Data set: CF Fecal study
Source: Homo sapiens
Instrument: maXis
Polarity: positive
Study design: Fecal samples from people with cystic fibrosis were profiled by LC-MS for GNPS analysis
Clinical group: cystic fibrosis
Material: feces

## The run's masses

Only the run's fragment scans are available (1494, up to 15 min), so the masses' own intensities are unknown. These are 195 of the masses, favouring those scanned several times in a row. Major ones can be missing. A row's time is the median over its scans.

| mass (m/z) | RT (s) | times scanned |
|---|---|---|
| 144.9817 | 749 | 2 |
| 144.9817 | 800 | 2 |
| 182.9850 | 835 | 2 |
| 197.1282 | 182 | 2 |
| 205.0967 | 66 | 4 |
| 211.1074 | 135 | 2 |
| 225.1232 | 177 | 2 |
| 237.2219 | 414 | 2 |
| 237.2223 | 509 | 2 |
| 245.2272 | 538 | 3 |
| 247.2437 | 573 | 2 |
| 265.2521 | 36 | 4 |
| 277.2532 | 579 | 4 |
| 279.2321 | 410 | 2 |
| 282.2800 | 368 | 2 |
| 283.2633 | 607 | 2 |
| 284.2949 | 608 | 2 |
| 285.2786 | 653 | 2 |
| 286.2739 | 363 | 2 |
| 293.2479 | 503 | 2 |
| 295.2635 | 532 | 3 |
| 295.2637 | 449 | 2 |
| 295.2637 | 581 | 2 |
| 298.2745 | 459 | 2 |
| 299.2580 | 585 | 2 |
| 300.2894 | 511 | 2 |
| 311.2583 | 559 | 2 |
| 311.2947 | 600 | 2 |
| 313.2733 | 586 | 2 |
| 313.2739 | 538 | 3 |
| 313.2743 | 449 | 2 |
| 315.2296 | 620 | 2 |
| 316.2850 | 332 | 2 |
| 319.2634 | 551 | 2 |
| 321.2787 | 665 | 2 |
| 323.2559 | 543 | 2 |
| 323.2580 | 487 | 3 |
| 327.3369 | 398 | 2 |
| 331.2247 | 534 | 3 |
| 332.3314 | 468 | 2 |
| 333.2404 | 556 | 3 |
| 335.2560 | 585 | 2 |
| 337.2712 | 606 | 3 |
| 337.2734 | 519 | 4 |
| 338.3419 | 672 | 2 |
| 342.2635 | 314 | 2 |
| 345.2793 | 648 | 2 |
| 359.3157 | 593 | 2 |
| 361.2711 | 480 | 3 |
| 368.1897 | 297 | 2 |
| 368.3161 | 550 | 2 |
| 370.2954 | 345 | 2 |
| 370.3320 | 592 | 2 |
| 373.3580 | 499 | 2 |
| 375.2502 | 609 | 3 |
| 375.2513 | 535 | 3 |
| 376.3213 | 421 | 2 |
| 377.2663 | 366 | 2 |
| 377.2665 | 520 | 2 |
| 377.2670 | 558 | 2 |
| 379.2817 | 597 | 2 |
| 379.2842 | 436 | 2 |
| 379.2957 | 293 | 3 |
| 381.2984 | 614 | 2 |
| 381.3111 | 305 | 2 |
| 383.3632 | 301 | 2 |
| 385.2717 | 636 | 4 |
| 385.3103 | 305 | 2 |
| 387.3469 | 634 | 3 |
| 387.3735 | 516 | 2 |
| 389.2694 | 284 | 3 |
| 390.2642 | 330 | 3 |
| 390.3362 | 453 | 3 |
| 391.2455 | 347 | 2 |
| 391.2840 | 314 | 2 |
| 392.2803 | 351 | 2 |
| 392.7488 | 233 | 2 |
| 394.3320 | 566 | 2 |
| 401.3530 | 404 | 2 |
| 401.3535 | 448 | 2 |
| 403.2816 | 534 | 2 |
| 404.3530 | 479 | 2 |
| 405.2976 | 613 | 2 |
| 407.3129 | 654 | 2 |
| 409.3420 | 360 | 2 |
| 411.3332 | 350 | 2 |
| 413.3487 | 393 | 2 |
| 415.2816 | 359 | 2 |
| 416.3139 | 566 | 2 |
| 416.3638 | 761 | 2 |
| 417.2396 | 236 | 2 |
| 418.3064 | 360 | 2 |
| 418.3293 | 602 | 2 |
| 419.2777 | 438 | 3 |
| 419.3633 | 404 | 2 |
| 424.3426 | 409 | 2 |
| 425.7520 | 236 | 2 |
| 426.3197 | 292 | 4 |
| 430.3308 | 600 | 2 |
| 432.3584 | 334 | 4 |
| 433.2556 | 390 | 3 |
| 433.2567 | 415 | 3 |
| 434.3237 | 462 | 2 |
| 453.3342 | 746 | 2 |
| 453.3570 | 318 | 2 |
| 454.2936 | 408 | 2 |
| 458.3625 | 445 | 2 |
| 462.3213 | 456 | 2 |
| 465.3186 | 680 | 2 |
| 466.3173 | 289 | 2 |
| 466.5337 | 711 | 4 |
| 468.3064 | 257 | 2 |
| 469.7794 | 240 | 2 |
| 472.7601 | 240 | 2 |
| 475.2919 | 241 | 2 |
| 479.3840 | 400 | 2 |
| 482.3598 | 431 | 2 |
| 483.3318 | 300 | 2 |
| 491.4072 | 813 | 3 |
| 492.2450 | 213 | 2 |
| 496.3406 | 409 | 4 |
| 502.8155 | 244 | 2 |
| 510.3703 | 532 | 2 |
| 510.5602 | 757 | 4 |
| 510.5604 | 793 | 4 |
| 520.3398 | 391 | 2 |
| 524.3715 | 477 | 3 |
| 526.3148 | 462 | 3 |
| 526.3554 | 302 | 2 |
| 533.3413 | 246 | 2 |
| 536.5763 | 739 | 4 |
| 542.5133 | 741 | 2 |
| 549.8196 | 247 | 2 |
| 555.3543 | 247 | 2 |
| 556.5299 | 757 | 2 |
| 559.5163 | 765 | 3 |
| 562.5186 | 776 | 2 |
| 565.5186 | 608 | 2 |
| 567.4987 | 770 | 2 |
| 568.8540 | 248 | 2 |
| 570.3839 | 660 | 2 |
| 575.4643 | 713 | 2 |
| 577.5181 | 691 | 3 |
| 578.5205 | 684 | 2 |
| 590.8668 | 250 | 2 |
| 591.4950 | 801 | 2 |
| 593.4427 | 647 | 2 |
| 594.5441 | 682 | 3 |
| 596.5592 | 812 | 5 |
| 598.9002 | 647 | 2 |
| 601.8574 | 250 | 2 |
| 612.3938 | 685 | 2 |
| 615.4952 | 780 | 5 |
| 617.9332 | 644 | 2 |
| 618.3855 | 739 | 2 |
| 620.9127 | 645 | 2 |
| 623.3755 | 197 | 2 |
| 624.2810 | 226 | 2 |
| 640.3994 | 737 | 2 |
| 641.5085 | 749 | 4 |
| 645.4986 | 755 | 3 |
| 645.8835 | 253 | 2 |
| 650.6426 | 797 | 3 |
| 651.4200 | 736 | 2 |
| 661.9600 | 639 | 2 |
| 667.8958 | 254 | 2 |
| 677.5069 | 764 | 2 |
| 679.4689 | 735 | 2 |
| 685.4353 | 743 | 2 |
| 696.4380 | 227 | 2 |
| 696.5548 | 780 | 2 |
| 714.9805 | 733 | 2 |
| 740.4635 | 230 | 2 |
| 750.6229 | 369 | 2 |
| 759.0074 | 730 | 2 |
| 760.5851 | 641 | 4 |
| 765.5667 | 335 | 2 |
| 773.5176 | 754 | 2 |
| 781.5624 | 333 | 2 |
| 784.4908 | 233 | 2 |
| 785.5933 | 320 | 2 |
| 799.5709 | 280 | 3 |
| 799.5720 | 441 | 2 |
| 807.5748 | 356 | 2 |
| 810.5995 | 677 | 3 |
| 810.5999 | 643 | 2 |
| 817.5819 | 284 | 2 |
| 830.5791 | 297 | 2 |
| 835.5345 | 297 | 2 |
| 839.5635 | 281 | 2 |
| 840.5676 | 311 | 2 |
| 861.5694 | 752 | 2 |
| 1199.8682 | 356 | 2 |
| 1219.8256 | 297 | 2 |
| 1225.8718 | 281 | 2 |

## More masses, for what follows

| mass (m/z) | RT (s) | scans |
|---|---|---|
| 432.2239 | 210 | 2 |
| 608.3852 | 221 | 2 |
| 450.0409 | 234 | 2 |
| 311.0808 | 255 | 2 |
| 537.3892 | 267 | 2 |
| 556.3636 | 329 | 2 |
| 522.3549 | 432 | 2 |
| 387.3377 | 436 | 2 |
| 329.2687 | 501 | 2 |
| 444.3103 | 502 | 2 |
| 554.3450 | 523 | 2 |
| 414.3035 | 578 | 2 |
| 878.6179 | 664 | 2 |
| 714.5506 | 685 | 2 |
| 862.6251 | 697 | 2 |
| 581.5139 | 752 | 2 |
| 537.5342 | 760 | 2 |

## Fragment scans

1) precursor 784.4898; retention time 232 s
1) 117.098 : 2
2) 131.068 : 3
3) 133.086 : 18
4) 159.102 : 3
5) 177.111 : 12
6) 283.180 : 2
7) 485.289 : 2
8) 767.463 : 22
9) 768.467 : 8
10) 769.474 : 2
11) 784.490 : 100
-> [M+NH4]+ of C34H70O18; best candidate, uncertain: HO-PEG17-OH, OCCOCCOCCOCCOCCOCCOCCOCCOCCOCCOCCOCCOCCOCCOCCOCCOCCO. (p = 0.52). Likely class: Organooxygen compounds.
Peak assignments:
  m/z 133.086 C6H13O3+
  m/z 159.102 C8H15O3+
  m/z 177.111 C8H17O4+
  m/z 767.463 C34H71O18+ (loss of NH3)
  m/z 784.490 precursor
Chance of each structure for C34H70O18 [M+NH4]+:
  0.52 HO-PEG17-OH, OCCOCCOCCOCCOCCOCCOCCOCCOCCOCCOCCOCCOCCOCCOCCOCCOCCO
  0.48 other

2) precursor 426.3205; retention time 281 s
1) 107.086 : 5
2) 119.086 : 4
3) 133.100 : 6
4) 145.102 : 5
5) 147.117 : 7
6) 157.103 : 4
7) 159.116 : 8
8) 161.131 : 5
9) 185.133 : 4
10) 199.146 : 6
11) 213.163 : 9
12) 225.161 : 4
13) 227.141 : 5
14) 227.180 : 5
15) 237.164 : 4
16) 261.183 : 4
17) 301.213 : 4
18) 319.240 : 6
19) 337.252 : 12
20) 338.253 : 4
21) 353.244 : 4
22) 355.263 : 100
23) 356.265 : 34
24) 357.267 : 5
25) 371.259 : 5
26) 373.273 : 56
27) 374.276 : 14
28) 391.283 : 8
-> cholic acid, CC(CCC(=O)O)C1CCC2C3C(O)CC4CC(O)CCC4(C)C3CC(O)C12C or a close isomer (C24H40O5, [M+NH4]+). (p = 0.97). Likely class: Steroids and steroid derivatives.
Peak assignments:
  m/z 107.086 C8H11+
  m/z 133.100 C10H13+
  m/z 145.102 C11H13+
  m/z 147.117 C11H15+
  m/z 159.116 C12H15+
  m/z 161.131 C12H17+
  m/z 185.133 C14H17+
  m/z 213.163 C16H21+
  m/z 227.141 C16H19O+
  m/z 227.180 C17H23+
  m/z 337.252 C24H33O+
  m/z 355.263 C24H35O2+
  m/z 373.273 C24H37O3+ (loss of 2 H2O + NH3)
  m/z 391.283 C24H39O4+ (loss of H2O + NH3)
Chance of each structure for C24H40O5 [M+NH4]+:
  0.44 cholic acid, CC(CCC(=O)O)C1CCC2C3C(O)CC4CC(O)CCC4(C)C3CC(O)C12C
  0.10 Muricholic acid, CC(CCC(=O)O)C1CCC2C3C(O)C(O)C4CC(O)CCC4(C)C3CCC12C
  0.07 CC(CCC(=O)O)C1C(O)CC2C3C(O)CC4CCCCC4(C)C3CC(O)C21C
  0.05 CC(CCC(=O)O)C1CC(O)C2C3CCC4CC(O)CCC4(C)C3C(O)CC12C
  0.04 1,3,12-Trihydroxycholan-24-oic acid, CC(CCC(=O)O)C1CCC2C3CCC4CC(O)CC(O)C4(C)C3CC(O)C12C
  0.30 other

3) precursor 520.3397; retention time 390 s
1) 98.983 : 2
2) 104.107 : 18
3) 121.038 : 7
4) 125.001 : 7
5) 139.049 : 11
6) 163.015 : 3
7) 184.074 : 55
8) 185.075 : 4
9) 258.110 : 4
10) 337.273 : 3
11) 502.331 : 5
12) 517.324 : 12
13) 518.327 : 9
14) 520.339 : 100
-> [M+H]+ of LPC 18:2, C26H50NO7P (rule-based lipid annotation).
Peak assignments:
  m/z 104.107 C5H14NO+
  m/z 125.001 C2H6O4P+
  m/z 163.015 C5H8O4P+
  m/z 184.074 C5H15NO4P+
  m/z 258.110 C8H21NO6P+
  m/z 337.273 C21H37O3+
  m/z 502.331 C26H49NO6P+ (loss of H2O)
  m/z 520.339 precursor

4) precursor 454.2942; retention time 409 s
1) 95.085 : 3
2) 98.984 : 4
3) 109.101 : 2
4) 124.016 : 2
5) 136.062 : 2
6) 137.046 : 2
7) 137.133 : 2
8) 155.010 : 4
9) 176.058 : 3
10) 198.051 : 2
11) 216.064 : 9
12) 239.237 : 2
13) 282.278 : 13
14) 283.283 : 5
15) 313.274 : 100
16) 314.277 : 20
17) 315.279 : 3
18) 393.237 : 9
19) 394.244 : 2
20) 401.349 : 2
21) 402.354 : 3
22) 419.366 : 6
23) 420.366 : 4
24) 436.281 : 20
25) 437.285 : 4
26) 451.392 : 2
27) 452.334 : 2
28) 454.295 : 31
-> Fragments are those of a lysophosphatidylethanolamine. Mass fits LPE 16:0, C21H44NO7P, as [M+H]+.
Peak assignments:
  m/z 155.010 C3H8O5P+
  m/z 282.278 C18H36NO+
  m/z 313.274 C19H37O3+
  m/z 393.237 C19H38O6P+ (loss of C2H7NO)
  m/z 436.281 C21H43NO6P+ (loss of H2O)
  m/z 454.295 precursor

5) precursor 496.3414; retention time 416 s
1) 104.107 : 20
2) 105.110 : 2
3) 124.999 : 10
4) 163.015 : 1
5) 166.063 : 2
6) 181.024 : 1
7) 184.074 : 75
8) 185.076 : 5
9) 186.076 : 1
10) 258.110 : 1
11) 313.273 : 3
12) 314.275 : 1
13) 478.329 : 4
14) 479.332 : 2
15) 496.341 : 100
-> LPC 16:0, C24H50NO7P, [M+H]+; lysophosphatidylcholine by its class-specific fragments.
Peak assignments:
  m/z 104.107 C5H14NO+
  m/z 124.999 C2H6O4P+
  m/z 184.074 C5H15NO4P+
  m/z 313.273 C19H37O3+
  m/z 478.329 C24H49NO6P+ (loss of H2O)
  m/z 496.341 precursor

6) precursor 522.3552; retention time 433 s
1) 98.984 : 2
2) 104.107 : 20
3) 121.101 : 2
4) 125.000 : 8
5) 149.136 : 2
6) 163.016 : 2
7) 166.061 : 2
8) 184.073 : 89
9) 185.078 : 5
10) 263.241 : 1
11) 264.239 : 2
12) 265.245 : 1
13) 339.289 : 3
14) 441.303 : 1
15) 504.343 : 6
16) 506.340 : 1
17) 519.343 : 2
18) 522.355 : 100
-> Fragments are those of a lysophosphatidylcholine. Mass fits LPC 18:1, C26H52NO7P, as [M+H]+.
Peak assignments:
  m/z 104.107 C5H14NO+
  m/z 125.000 C2H6O4P+
  m/z 184.073 C5H15NO4P+
  m/z 504.343 C26H51NO6P+ (loss of H2O)
  m/z 522.355 precursor

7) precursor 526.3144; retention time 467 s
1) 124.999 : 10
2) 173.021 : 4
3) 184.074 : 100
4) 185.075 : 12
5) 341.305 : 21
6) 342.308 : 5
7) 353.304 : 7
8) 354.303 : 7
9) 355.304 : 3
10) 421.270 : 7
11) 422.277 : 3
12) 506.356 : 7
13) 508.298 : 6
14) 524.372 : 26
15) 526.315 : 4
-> Likely the lipid LPS 18:0 (C24H48NO9P, [M+H]+). (p = 0.76).
Peak assignments:
  m/z 124.999 C2H6O4P+
  m/z 173.021 C3H10O6P+
  m/z 184.074 C5H15NO4P+
  m/z 341.305 C21H41O3+
  m/z 353.304 C22H41O3+
  m/z 421.270 C21H42O6P+
  m/z 526.315 precursor

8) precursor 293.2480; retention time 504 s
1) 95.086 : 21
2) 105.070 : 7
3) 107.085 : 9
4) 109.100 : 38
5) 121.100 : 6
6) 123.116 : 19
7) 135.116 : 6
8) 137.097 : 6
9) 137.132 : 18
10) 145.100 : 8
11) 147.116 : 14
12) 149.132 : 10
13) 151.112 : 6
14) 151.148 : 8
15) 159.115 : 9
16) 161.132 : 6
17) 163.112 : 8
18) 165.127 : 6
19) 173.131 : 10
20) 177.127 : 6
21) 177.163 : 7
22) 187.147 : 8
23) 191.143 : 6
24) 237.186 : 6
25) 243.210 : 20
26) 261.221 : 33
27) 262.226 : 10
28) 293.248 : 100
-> A weak lead: FA 18:3 methyl ester, C19H32O2, [M+H]+. (p = 0.66).
Peak assignments:
  m/z 95.086 C7H11+
  m/z 105.070 C8H9+
  m/z 107.085 C8H11+
  m/z 109.100 C8H13+
  m/z 123.116 C9H15+
  m/z 135.116 C10H15+
  m/z 137.097 C9H13O+
  m/z 137.132 C10H17+
  m/z 145.100 C11H13+
  m/z 147.116 C11H15+
  m/z 149.132 C11H17+
  m/z 151.112 C10H15O+
  m/z 151.148 C11H19+
  m/z 161.132 C12H17+
  m/z 163.112 C11H15O+
  m/z 165.127 C11H17O+
  m/z 177.127 C12H17O+
  m/z 177.163 C13H21+
  m/z 191.143 C13H19O+
  m/z 243.210 C18H27+
  m/z 261.221 C18H29O+ (loss of CH4O)
  m/z 293.248 precursor

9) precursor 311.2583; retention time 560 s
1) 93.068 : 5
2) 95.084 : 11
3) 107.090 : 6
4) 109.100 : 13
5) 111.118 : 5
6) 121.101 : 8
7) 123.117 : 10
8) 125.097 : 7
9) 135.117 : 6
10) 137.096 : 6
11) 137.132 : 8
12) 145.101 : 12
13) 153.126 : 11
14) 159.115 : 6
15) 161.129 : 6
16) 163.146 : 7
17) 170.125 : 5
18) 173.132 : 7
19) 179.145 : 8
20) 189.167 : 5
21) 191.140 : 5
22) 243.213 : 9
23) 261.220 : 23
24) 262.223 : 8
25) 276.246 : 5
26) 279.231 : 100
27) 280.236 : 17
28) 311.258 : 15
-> A weak lead: FA 18:2;O methyl ester, C19H34O3, [M+H]+. (p = 0.58).
Peak assignments:
  m/z 109.100 C8H13+
  m/z 121.101 C9H13+
  m/z 123.117 C9H15+
  m/z 135.117 C10H15+
  m/z 137.096 C9H13O+
  m/z 137.132 C10H17+
  m/z 145.101 C11H13+
  m/z 153.126 C10H17O+
  m/z 261.220 C18H29O+
  m/z 279.231 C18H31O2+ (loss of CH4O)
  m/z 311.258 precursor

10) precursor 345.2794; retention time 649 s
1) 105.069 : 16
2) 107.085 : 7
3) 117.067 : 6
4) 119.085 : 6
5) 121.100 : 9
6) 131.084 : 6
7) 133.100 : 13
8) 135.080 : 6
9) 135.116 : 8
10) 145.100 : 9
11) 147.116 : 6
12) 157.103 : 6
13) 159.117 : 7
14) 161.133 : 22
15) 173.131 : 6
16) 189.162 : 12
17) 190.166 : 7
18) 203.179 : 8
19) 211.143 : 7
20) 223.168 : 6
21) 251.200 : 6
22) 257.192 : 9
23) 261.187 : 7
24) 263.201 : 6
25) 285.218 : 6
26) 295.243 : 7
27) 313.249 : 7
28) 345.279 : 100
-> Likely the lipid FA 22:5 methyl ester (C23H36O2, [M+H]+). (p = 0.76).
Peak assignments:
  m/z 105.069 C8H9+
  m/z 107.085 C8H11+
  m/z 119.085 C9H11+
  m/z 121.100 C9H13+
  m/z 131.084 C10H11+
  m/z 133.100 C10H13+
  m/z 135.080 C9H11O+
  m/z 135.116 C10H15+
  m/z 147.116 C11H15+
  m/z 159.117 C12H15+
  m/z 161.133 C12H17+
  m/z 173.131 C13H17+
  m/z 189.162 C14H21+
  m/z 203.179 C15H23+
  m/z 223.168 C14H23O2+
  m/z 251.200 C16H27O2+ (loss of C7H10)
  m/z 263.201 C17H27O2+ (loss of C6H10)
  m/z 295.243 C22H31+
  m/z 345.279 precursor

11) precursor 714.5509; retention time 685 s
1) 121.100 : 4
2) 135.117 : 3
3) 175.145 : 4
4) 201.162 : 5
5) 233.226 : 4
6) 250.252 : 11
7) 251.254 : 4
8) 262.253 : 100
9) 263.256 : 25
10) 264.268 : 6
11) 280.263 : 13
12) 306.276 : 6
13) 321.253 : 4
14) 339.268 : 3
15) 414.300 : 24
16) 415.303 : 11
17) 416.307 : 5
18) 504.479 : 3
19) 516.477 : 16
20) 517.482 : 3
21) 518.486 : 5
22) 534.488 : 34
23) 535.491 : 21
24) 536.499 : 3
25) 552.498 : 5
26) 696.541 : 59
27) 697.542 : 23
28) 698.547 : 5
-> A weak lead: HexCer 34:2;O3, C40H75NO9, [M+H]+. (p = 0.59).
Peak assignments:
  m/z 121.100 C9H13+
  m/z 201.162 C15H21+
  m/z 250.252 C17H32N+
  m/z 262.253 C18H32N+
  m/z 264.268 C18H34N+
  m/z 280.263 C18H34NO+
  m/z 516.477 C34H62NO2+
  m/z 534.488 C34H64NO3+
  m/z 552.498 C34H66NO4+
  m/z 696.541 C40H74NO8+ (loss of H2O)

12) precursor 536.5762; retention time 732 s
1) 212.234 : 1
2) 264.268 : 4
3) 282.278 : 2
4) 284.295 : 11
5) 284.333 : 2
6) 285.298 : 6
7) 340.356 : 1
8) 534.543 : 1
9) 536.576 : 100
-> [M+H]+ of C36H73NO; a weak lead is N-octadecyloctadecanamide, CCCCCCCCCCCCCCCCCCNC(=O)CCCCCCCCCCCCCCCCC or something close to it. (p = 0.65).
Peak assignments:
  m/z 264.268 C18H34N+
  m/z 282.278 C18H36NO+
  m/z 284.295 C18H38NO+
  m/z 340.356 C22H46NO+
  m/z 536.576 precursor

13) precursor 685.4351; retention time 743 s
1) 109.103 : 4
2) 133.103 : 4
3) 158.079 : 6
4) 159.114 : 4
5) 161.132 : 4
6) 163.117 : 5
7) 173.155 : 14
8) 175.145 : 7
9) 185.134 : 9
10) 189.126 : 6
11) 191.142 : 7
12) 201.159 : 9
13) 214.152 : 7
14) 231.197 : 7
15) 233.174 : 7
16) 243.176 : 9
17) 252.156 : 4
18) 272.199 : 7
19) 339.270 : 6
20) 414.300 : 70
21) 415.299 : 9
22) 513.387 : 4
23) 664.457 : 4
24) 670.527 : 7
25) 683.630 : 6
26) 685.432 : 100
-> Likely Tris(2,4-di-tert-butylphenyl)phosphate, CC(C)(C)c1ccc(OP(=O)(Oc2ccc(C(C)(C)C)cc2C(C)(C)C)Oc2ccc(C(C)(C)C)cc2C(C)(C)C)c(C(C)(C)C)c1 (C42H63O4P, [M+Na]+). (p = 0.78). Likely class: Organic phosphoric acids and derivatives. Another ion of the same compound would help confirm this.
Peak assignments:
  m/z 161.132 C12H17+
  m/z 191.142 C13H19O+
  m/z 685.432 precursor

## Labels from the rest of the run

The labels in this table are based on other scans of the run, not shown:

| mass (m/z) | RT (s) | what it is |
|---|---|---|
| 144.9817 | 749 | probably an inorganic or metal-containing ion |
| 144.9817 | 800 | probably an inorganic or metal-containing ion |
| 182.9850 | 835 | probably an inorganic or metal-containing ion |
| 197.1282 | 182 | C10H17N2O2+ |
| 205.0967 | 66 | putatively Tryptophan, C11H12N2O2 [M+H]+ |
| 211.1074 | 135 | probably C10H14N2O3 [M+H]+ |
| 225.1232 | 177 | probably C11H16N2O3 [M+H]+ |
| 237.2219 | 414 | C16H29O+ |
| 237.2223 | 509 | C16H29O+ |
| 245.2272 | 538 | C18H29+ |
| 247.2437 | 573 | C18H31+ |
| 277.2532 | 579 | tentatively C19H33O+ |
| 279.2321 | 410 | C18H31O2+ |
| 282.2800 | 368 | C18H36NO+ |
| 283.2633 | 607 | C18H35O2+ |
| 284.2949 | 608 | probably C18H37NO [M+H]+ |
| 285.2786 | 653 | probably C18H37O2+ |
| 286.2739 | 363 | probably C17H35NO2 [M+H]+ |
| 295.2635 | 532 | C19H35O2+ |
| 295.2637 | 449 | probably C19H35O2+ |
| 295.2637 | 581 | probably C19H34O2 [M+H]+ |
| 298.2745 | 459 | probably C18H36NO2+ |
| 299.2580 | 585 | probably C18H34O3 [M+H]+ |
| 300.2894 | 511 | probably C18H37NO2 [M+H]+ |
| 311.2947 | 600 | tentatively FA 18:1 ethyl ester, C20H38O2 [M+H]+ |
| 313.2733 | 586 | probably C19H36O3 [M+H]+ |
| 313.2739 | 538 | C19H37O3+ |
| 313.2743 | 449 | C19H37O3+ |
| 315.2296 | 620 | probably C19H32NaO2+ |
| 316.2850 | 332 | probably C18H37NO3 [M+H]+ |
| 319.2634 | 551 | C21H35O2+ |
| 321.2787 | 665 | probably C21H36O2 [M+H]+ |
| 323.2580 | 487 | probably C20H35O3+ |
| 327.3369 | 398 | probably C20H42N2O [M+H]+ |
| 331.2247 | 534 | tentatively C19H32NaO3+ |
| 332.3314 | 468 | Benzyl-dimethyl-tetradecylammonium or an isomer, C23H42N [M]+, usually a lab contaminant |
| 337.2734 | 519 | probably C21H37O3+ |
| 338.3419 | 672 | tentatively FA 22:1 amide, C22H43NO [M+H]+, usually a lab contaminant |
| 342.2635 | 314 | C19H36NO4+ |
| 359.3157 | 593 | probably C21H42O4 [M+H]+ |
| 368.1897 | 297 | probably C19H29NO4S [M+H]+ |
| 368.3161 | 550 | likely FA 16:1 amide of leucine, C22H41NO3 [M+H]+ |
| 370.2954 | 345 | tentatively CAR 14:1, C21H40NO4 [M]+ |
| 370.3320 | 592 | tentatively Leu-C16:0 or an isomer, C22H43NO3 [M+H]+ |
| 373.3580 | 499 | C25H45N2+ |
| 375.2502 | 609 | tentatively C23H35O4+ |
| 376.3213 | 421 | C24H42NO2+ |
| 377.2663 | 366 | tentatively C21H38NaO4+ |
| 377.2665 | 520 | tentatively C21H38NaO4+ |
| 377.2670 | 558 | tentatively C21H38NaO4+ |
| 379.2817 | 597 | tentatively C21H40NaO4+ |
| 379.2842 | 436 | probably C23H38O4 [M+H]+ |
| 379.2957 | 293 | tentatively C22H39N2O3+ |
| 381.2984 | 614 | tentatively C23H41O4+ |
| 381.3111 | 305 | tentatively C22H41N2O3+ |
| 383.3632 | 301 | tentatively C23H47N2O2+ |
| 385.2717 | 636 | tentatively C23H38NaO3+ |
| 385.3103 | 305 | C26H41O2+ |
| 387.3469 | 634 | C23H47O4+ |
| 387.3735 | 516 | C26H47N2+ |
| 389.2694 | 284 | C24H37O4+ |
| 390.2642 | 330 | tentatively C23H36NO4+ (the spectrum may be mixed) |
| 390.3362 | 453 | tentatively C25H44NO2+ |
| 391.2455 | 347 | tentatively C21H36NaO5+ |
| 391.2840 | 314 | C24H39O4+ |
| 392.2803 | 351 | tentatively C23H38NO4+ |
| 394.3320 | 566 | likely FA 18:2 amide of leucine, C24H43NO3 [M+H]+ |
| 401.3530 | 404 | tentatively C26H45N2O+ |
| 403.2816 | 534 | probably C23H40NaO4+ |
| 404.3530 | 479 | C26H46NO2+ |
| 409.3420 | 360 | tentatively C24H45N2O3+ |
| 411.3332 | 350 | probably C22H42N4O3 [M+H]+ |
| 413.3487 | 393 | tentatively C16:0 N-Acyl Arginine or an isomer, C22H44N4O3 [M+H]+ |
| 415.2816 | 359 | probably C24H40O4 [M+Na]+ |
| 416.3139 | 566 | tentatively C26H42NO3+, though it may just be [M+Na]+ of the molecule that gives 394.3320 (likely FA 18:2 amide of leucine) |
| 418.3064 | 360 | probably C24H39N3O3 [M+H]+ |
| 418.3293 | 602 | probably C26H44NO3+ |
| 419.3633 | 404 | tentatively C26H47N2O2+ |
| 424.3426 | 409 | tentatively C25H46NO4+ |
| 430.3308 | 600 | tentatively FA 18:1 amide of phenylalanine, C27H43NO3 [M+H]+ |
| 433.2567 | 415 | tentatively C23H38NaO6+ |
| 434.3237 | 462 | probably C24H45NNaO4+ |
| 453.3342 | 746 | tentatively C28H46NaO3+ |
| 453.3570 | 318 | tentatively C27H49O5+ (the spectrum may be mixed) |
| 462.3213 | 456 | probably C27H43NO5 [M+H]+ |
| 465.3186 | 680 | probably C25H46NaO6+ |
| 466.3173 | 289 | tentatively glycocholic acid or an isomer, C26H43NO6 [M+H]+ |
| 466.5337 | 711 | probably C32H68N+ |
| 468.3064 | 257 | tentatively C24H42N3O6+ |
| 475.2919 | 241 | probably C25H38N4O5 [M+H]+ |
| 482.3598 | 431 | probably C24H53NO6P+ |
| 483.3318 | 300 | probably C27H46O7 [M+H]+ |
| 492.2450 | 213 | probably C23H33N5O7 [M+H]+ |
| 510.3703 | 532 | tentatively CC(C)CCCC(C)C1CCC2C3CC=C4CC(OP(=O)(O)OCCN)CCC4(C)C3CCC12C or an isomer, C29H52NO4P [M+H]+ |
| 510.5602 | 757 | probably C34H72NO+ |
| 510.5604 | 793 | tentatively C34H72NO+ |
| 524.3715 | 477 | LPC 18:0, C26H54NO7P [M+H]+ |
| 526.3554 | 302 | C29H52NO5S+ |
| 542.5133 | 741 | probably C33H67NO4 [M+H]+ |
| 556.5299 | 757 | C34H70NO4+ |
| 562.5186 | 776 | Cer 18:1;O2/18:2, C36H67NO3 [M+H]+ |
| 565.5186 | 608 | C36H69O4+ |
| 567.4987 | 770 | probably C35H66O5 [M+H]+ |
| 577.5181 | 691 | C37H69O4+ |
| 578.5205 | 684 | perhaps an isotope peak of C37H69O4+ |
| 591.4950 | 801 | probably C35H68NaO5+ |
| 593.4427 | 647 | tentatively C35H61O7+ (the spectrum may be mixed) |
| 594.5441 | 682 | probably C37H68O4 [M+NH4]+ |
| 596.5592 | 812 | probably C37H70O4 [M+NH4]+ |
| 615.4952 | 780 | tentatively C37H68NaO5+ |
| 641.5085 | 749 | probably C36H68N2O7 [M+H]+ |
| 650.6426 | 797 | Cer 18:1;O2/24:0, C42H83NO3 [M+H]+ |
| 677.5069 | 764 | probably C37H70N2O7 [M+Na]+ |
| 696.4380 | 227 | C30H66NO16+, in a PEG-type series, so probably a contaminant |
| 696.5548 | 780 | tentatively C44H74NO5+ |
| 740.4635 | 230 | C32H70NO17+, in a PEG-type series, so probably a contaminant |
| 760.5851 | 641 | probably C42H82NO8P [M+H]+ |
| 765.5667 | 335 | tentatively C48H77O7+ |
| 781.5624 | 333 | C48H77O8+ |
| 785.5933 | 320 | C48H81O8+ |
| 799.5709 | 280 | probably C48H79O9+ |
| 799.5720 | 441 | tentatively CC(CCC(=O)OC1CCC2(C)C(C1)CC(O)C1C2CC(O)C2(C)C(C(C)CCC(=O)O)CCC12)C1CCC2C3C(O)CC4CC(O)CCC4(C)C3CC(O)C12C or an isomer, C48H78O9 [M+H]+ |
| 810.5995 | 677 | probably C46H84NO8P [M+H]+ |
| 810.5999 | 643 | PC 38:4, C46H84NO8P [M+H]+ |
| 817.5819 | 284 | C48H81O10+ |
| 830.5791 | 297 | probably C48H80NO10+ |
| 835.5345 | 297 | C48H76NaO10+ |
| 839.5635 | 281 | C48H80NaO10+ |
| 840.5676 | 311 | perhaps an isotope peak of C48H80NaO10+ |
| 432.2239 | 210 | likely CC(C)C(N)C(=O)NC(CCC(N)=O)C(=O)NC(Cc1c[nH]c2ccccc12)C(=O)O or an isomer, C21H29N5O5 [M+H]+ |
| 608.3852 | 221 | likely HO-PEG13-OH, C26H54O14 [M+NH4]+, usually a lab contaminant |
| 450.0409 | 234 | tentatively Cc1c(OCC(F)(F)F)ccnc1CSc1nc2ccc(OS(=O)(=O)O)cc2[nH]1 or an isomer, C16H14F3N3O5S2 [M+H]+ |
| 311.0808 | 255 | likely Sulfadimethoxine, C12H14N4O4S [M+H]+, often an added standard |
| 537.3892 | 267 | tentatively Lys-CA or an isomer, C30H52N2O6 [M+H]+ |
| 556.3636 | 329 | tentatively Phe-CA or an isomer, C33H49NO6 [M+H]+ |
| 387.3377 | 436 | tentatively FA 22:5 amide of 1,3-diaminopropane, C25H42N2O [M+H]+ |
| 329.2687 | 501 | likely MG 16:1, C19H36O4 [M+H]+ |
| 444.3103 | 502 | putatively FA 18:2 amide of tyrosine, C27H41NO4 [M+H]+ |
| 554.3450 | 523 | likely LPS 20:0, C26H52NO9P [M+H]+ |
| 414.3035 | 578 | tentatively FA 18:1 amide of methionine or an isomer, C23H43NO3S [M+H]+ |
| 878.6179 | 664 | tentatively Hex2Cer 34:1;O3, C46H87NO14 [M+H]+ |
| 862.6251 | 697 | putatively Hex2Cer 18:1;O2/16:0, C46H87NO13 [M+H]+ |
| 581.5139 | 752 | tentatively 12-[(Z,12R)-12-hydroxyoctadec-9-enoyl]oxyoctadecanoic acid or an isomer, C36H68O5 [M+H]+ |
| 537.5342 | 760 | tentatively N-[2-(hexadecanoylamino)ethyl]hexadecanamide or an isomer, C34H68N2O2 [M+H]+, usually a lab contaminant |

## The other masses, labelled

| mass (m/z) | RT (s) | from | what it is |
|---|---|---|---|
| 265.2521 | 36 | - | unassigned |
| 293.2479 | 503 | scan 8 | tentatively FA 18:3 methyl ester, C19H32O2 [M+H]+ |
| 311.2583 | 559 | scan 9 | tentatively FA 18:2;O methyl ester, C19H34O3 [M+H]+ |
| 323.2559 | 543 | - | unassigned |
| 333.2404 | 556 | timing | probably [M+Na]+ of the molecule that gives 311.2583 (tentatively FA 18:2;O methyl ester) |
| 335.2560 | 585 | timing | probably [M+Na]+ of the molecule that gives 313.2733 (C19H36O3) |
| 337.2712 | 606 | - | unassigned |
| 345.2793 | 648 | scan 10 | likely FA 22:5 methyl ester, C23H36O2 [M+H]+ |
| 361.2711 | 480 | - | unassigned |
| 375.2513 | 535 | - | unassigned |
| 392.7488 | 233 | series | probably a PEG-type polymer or detergent, in a series 44.026 Da apart in neutral mass |
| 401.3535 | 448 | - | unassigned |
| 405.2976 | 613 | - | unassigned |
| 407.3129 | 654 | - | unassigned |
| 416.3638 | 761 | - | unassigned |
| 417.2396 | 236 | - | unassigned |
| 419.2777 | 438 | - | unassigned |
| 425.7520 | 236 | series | probably a PEG-type polymer or detergent, in a series 44.026 Da apart in neutral mass |
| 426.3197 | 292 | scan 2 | cholic acid or an isomer, C24H40O5 [M+NH4]+ |
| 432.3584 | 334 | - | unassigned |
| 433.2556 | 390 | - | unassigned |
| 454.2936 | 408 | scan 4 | LPE 16:0, C21H44NO7P [M+H]+ |
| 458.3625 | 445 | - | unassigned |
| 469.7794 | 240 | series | probably a PEG-type polymer or detergent, in a series 44.026 Da apart in neutral mass |
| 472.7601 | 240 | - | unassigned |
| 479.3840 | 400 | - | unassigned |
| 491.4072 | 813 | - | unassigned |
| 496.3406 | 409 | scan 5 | LPC 16:0, C24H50NO7P [M+H]+ |
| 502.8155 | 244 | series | probably a PEG-type polymer or detergent, in a series 44.026 Da apart in neutral mass |
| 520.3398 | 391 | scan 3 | LPC 18:2, C26H50NO7P [M+H]+ |
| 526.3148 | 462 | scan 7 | likely LPS 18:0, C24H48NO9P [M+H]+ |
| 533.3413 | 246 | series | probably a PEG-type polymer or detergent, in a series 44.026 Da apart in neutral mass |
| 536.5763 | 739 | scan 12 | tentatively N-octadecyloctadecanamide or an isomer, C36H73NO [M+H]+, usually a lab contaminant |
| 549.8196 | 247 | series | probably a PEG-type polymer or detergent, in a series 44.026 Da apart in neutral mass |
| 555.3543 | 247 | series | probably a PEG-type polymer or detergent, in a series 44.026 Da apart in neutral mass |
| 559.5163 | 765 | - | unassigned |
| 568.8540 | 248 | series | probably a PEG-type polymer or detergent, in a series 44.026 Da apart in neutral mass |
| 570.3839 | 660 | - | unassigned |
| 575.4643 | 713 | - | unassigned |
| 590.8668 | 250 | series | probably a PEG-type polymer or detergent, in a series 44.026 Da apart in neutral mass |
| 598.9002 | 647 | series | probably a PEG-type polymer or detergent, in a series 44.026 Da apart in neutral mass |
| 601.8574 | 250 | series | probably a PEG-type polymer or detergent, in a series 44.026 Da apart in neutral mass |
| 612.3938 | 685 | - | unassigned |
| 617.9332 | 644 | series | probably a PEG-type polymer or detergent, in a series 44.026 Da apart in neutral mass |
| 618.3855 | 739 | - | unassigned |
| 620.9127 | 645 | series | probably a PEG-type polymer or detergent, in a series 44.026 Da apart in neutral mass |
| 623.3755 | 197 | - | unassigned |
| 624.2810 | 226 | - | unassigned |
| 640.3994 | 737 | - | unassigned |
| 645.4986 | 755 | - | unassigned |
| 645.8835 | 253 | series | probably a PEG-type polymer or detergent, in a series 44.026 Da apart in neutral mass |
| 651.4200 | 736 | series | probably a PEG-type polymer or detergent, in a series 44.026 Da apart in neutral mass |
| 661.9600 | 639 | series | probably a PEG-type polymer or detergent, in a series 44.026 Da apart in neutral mass |
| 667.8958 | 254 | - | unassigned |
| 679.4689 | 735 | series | probably a PEG-type polymer or detergent, in a series 44.026 Da apart in neutral mass |
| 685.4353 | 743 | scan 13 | likely Tris(2,4-di-tert-butylphenyl)phosphate, C42H63O4P [M+Na]+, usually a lab contaminant |
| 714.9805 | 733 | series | probably a PEG-type polymer or detergent, in a series 44.026 Da apart in neutral mass |
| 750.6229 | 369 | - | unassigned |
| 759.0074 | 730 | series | probably a PEG-type polymer or detergent, in a series 44.026 Da apart in neutral mass |
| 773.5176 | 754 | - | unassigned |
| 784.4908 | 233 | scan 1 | tentatively HO-PEG17-OH, C34H70O18 [M+NH4]+, usually a lab contaminant |
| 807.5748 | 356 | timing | probably [2M+Na]+ of the molecule that gives 415.2816 (C24H40O4) |
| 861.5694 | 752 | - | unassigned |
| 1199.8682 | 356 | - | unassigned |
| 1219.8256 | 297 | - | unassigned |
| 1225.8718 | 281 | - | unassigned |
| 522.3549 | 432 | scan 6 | LPC 18:1, C26H52NO7P [M+H]+ |
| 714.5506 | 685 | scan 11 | tentatively HexCer 34:2;O3, C40H75NO9 [M+H]+ |

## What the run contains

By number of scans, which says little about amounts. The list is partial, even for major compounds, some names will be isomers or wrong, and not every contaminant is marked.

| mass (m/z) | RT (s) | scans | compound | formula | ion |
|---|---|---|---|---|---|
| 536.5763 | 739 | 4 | tentatively N-octadecyloctadecanamide or an isomer, usually a lab contaminant | C36H73NO | [M+H]+ |
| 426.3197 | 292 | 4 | cholic acid or an isomer | C24H40O5 | [M+NH4]+ |
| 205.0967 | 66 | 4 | putatively Tryptophan | C11H12N2O2 | [M+H]+ |
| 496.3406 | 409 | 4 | LPC 16:0 | C24H50NO7P | [M+H]+ |
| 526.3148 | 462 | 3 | likely LPS 18:0 | C24H48NO9P | [M+H]+ |
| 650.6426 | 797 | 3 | Cer 18:1;O2/24:0 | C42H83NO3 | [M+H]+ |
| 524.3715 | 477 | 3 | LPC 18:0 | C26H54NO7P | [M+H]+ |
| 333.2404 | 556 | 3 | tentatively FA 18:2;O methyl ester | C19H34O3 | probably [M+Na]+ |
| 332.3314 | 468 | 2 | Benzyl-dimethyl-tetradecylammonium or an isomer, usually a lab contaminant | C23H42N | [M]+ |
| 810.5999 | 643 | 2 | PC 38:4 | C46H84NO8P | [M+H]+ |
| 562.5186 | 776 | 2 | Cer 18:1;O2/18:2 | C36H67NO3 | [M+H]+ |
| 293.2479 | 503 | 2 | tentatively FA 18:3 methyl ester | C19H32O2 | [M+H]+ |
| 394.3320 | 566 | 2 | likely FA 18:2 amide of leucine | C24H43NO3 | [M+H]+ |
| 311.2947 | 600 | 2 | tentatively FA 18:1 ethyl ester | C20H38O2 | [M+H]+ |
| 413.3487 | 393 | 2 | tentatively C16:0 N-Acyl Arginine or an isomer | C22H44N4O3 | [M+H]+ |
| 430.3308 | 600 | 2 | tentatively FA 18:1 amide of phenylalanine | C27H43NO3 | [M+H]+ |
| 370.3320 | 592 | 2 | tentatively Leu-C16:0 or an isomer | C22H43NO3 | [M+H]+ |
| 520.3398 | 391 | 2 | LPC 18:2 | C26H50NO7P | [M+H]+ |
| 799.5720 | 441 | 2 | tentatively CC(CCC(=O)OC1CCC2(C)C(C1)CC(O)C1C2CC(O)C2(C)C(C(C)CCC(=O)O)CCC12)C1CCC2C3C(O)CC4CC(O)CCC4(C)C3CC(O)C12C or an isomer | C48H78O9 | [M+H]+ |
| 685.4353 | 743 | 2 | likely Tris(2,4-di-tert-butylphenyl)phosphate, usually a lab contaminant | C42H63O4P | [M+Na]+ |
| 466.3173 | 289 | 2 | tentatively glycocholic acid or an isomer | C26H43NO6 | [M+H]+ |
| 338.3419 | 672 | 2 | tentatively FA 22:1 amide, usually a lab contaminant | C22H43NO | [M+H]+ |
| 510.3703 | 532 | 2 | tentatively CC(C)CCCC(C)C1CCC2C3CC=C4CC(OP(=O)(O)OCCN)CCC4(C)C3CCC12C or an isomer | C29H52NO4P | [M+H]+ |
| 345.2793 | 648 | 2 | likely FA 22:5 methyl ester | C23H36O2 | [M+H]+ |
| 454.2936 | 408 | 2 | LPE 16:0 | C21H44NO7P | [M+H]+ |
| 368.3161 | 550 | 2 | likely FA 16:1 amide of leucine | C22H41NO3 | [M+H]+ |
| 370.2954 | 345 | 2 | tentatively CAR 14:1 | C21H40NO4 | [M]+ |
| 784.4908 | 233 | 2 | tentatively HO-PEG17-OH, usually a lab contaminant | C34H70O18 | [M+NH4]+ |
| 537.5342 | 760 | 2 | tentatively N-[2-(hexadecanoylamino)ethyl]hexadecanamide or an isomer, usually a lab contaminant | C34H68N2O2 | [M+H]+ |
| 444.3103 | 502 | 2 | putatively FA 18:2 amide of tyrosine | C27H41NO4 | [M+H]+ |
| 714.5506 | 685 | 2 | tentatively HexCer 34:2;O3 | C40H75NO9 | [M+H]+ |
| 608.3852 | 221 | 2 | likely HO-PEG13-OH, usually a lab contaminant | C26H54O14 | [M+NH4]+ |
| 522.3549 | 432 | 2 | LPC 18:1 | C26H52NO7P | [M+H]+ |
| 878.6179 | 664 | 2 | tentatively Hex2Cer 34:1;O3 | C46H87NO14 | [M+H]+ |
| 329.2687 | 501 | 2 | likely MG 16:1 | C19H36O4 | [M+H]+ |
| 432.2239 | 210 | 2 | likely CC(C)C(N)C(=O)NC(CCC(N)=O)C(=O)NC(Cc1c[nH]c2ccccc12)C(=O)O or an isomer | C21H29N5O5 | [M+H]+ |
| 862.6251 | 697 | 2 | putatively Hex2Cer 18:1;O2/16:0 | C46H87NO13 | [M+H]+ |
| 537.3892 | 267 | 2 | tentatively Lys-CA or an isomer | C30H52N2O6 | [M+H]+ |
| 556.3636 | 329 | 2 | tentatively Phe-CA or an isomer | C33H49NO6 | [M+H]+ |
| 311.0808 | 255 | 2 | likely Sulfadimethoxine, often an added standard | C12H14N4O4S | [M+H]+ |
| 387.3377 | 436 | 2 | tentatively FA 22:5 amide of 1,3-diaminopropane | C25H42N2O | [M+H]+ |
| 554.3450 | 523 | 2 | likely LPS 20:0 | C26H52NO9P | [M+H]+ |
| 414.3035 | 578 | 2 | tentatively FA 18:1 amide of methionine or an isomer | C23H43NO3S | [M+H]+ |
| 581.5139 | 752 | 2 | tentatively 12-[(Z,12R)-12-hydroxyoctadec-9-enoyl]oxyoctadecanoic acid or an isomer | C36H68O5 | [M+H]+ |
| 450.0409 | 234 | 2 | tentatively Cc1c(OCC(F)(F)F)ccnc1CSc1nc2ccc(OS(=O)(=O)O)cc2[nH]1 or an isomer | C16H14F3N3O5S2 | [M+H]+ |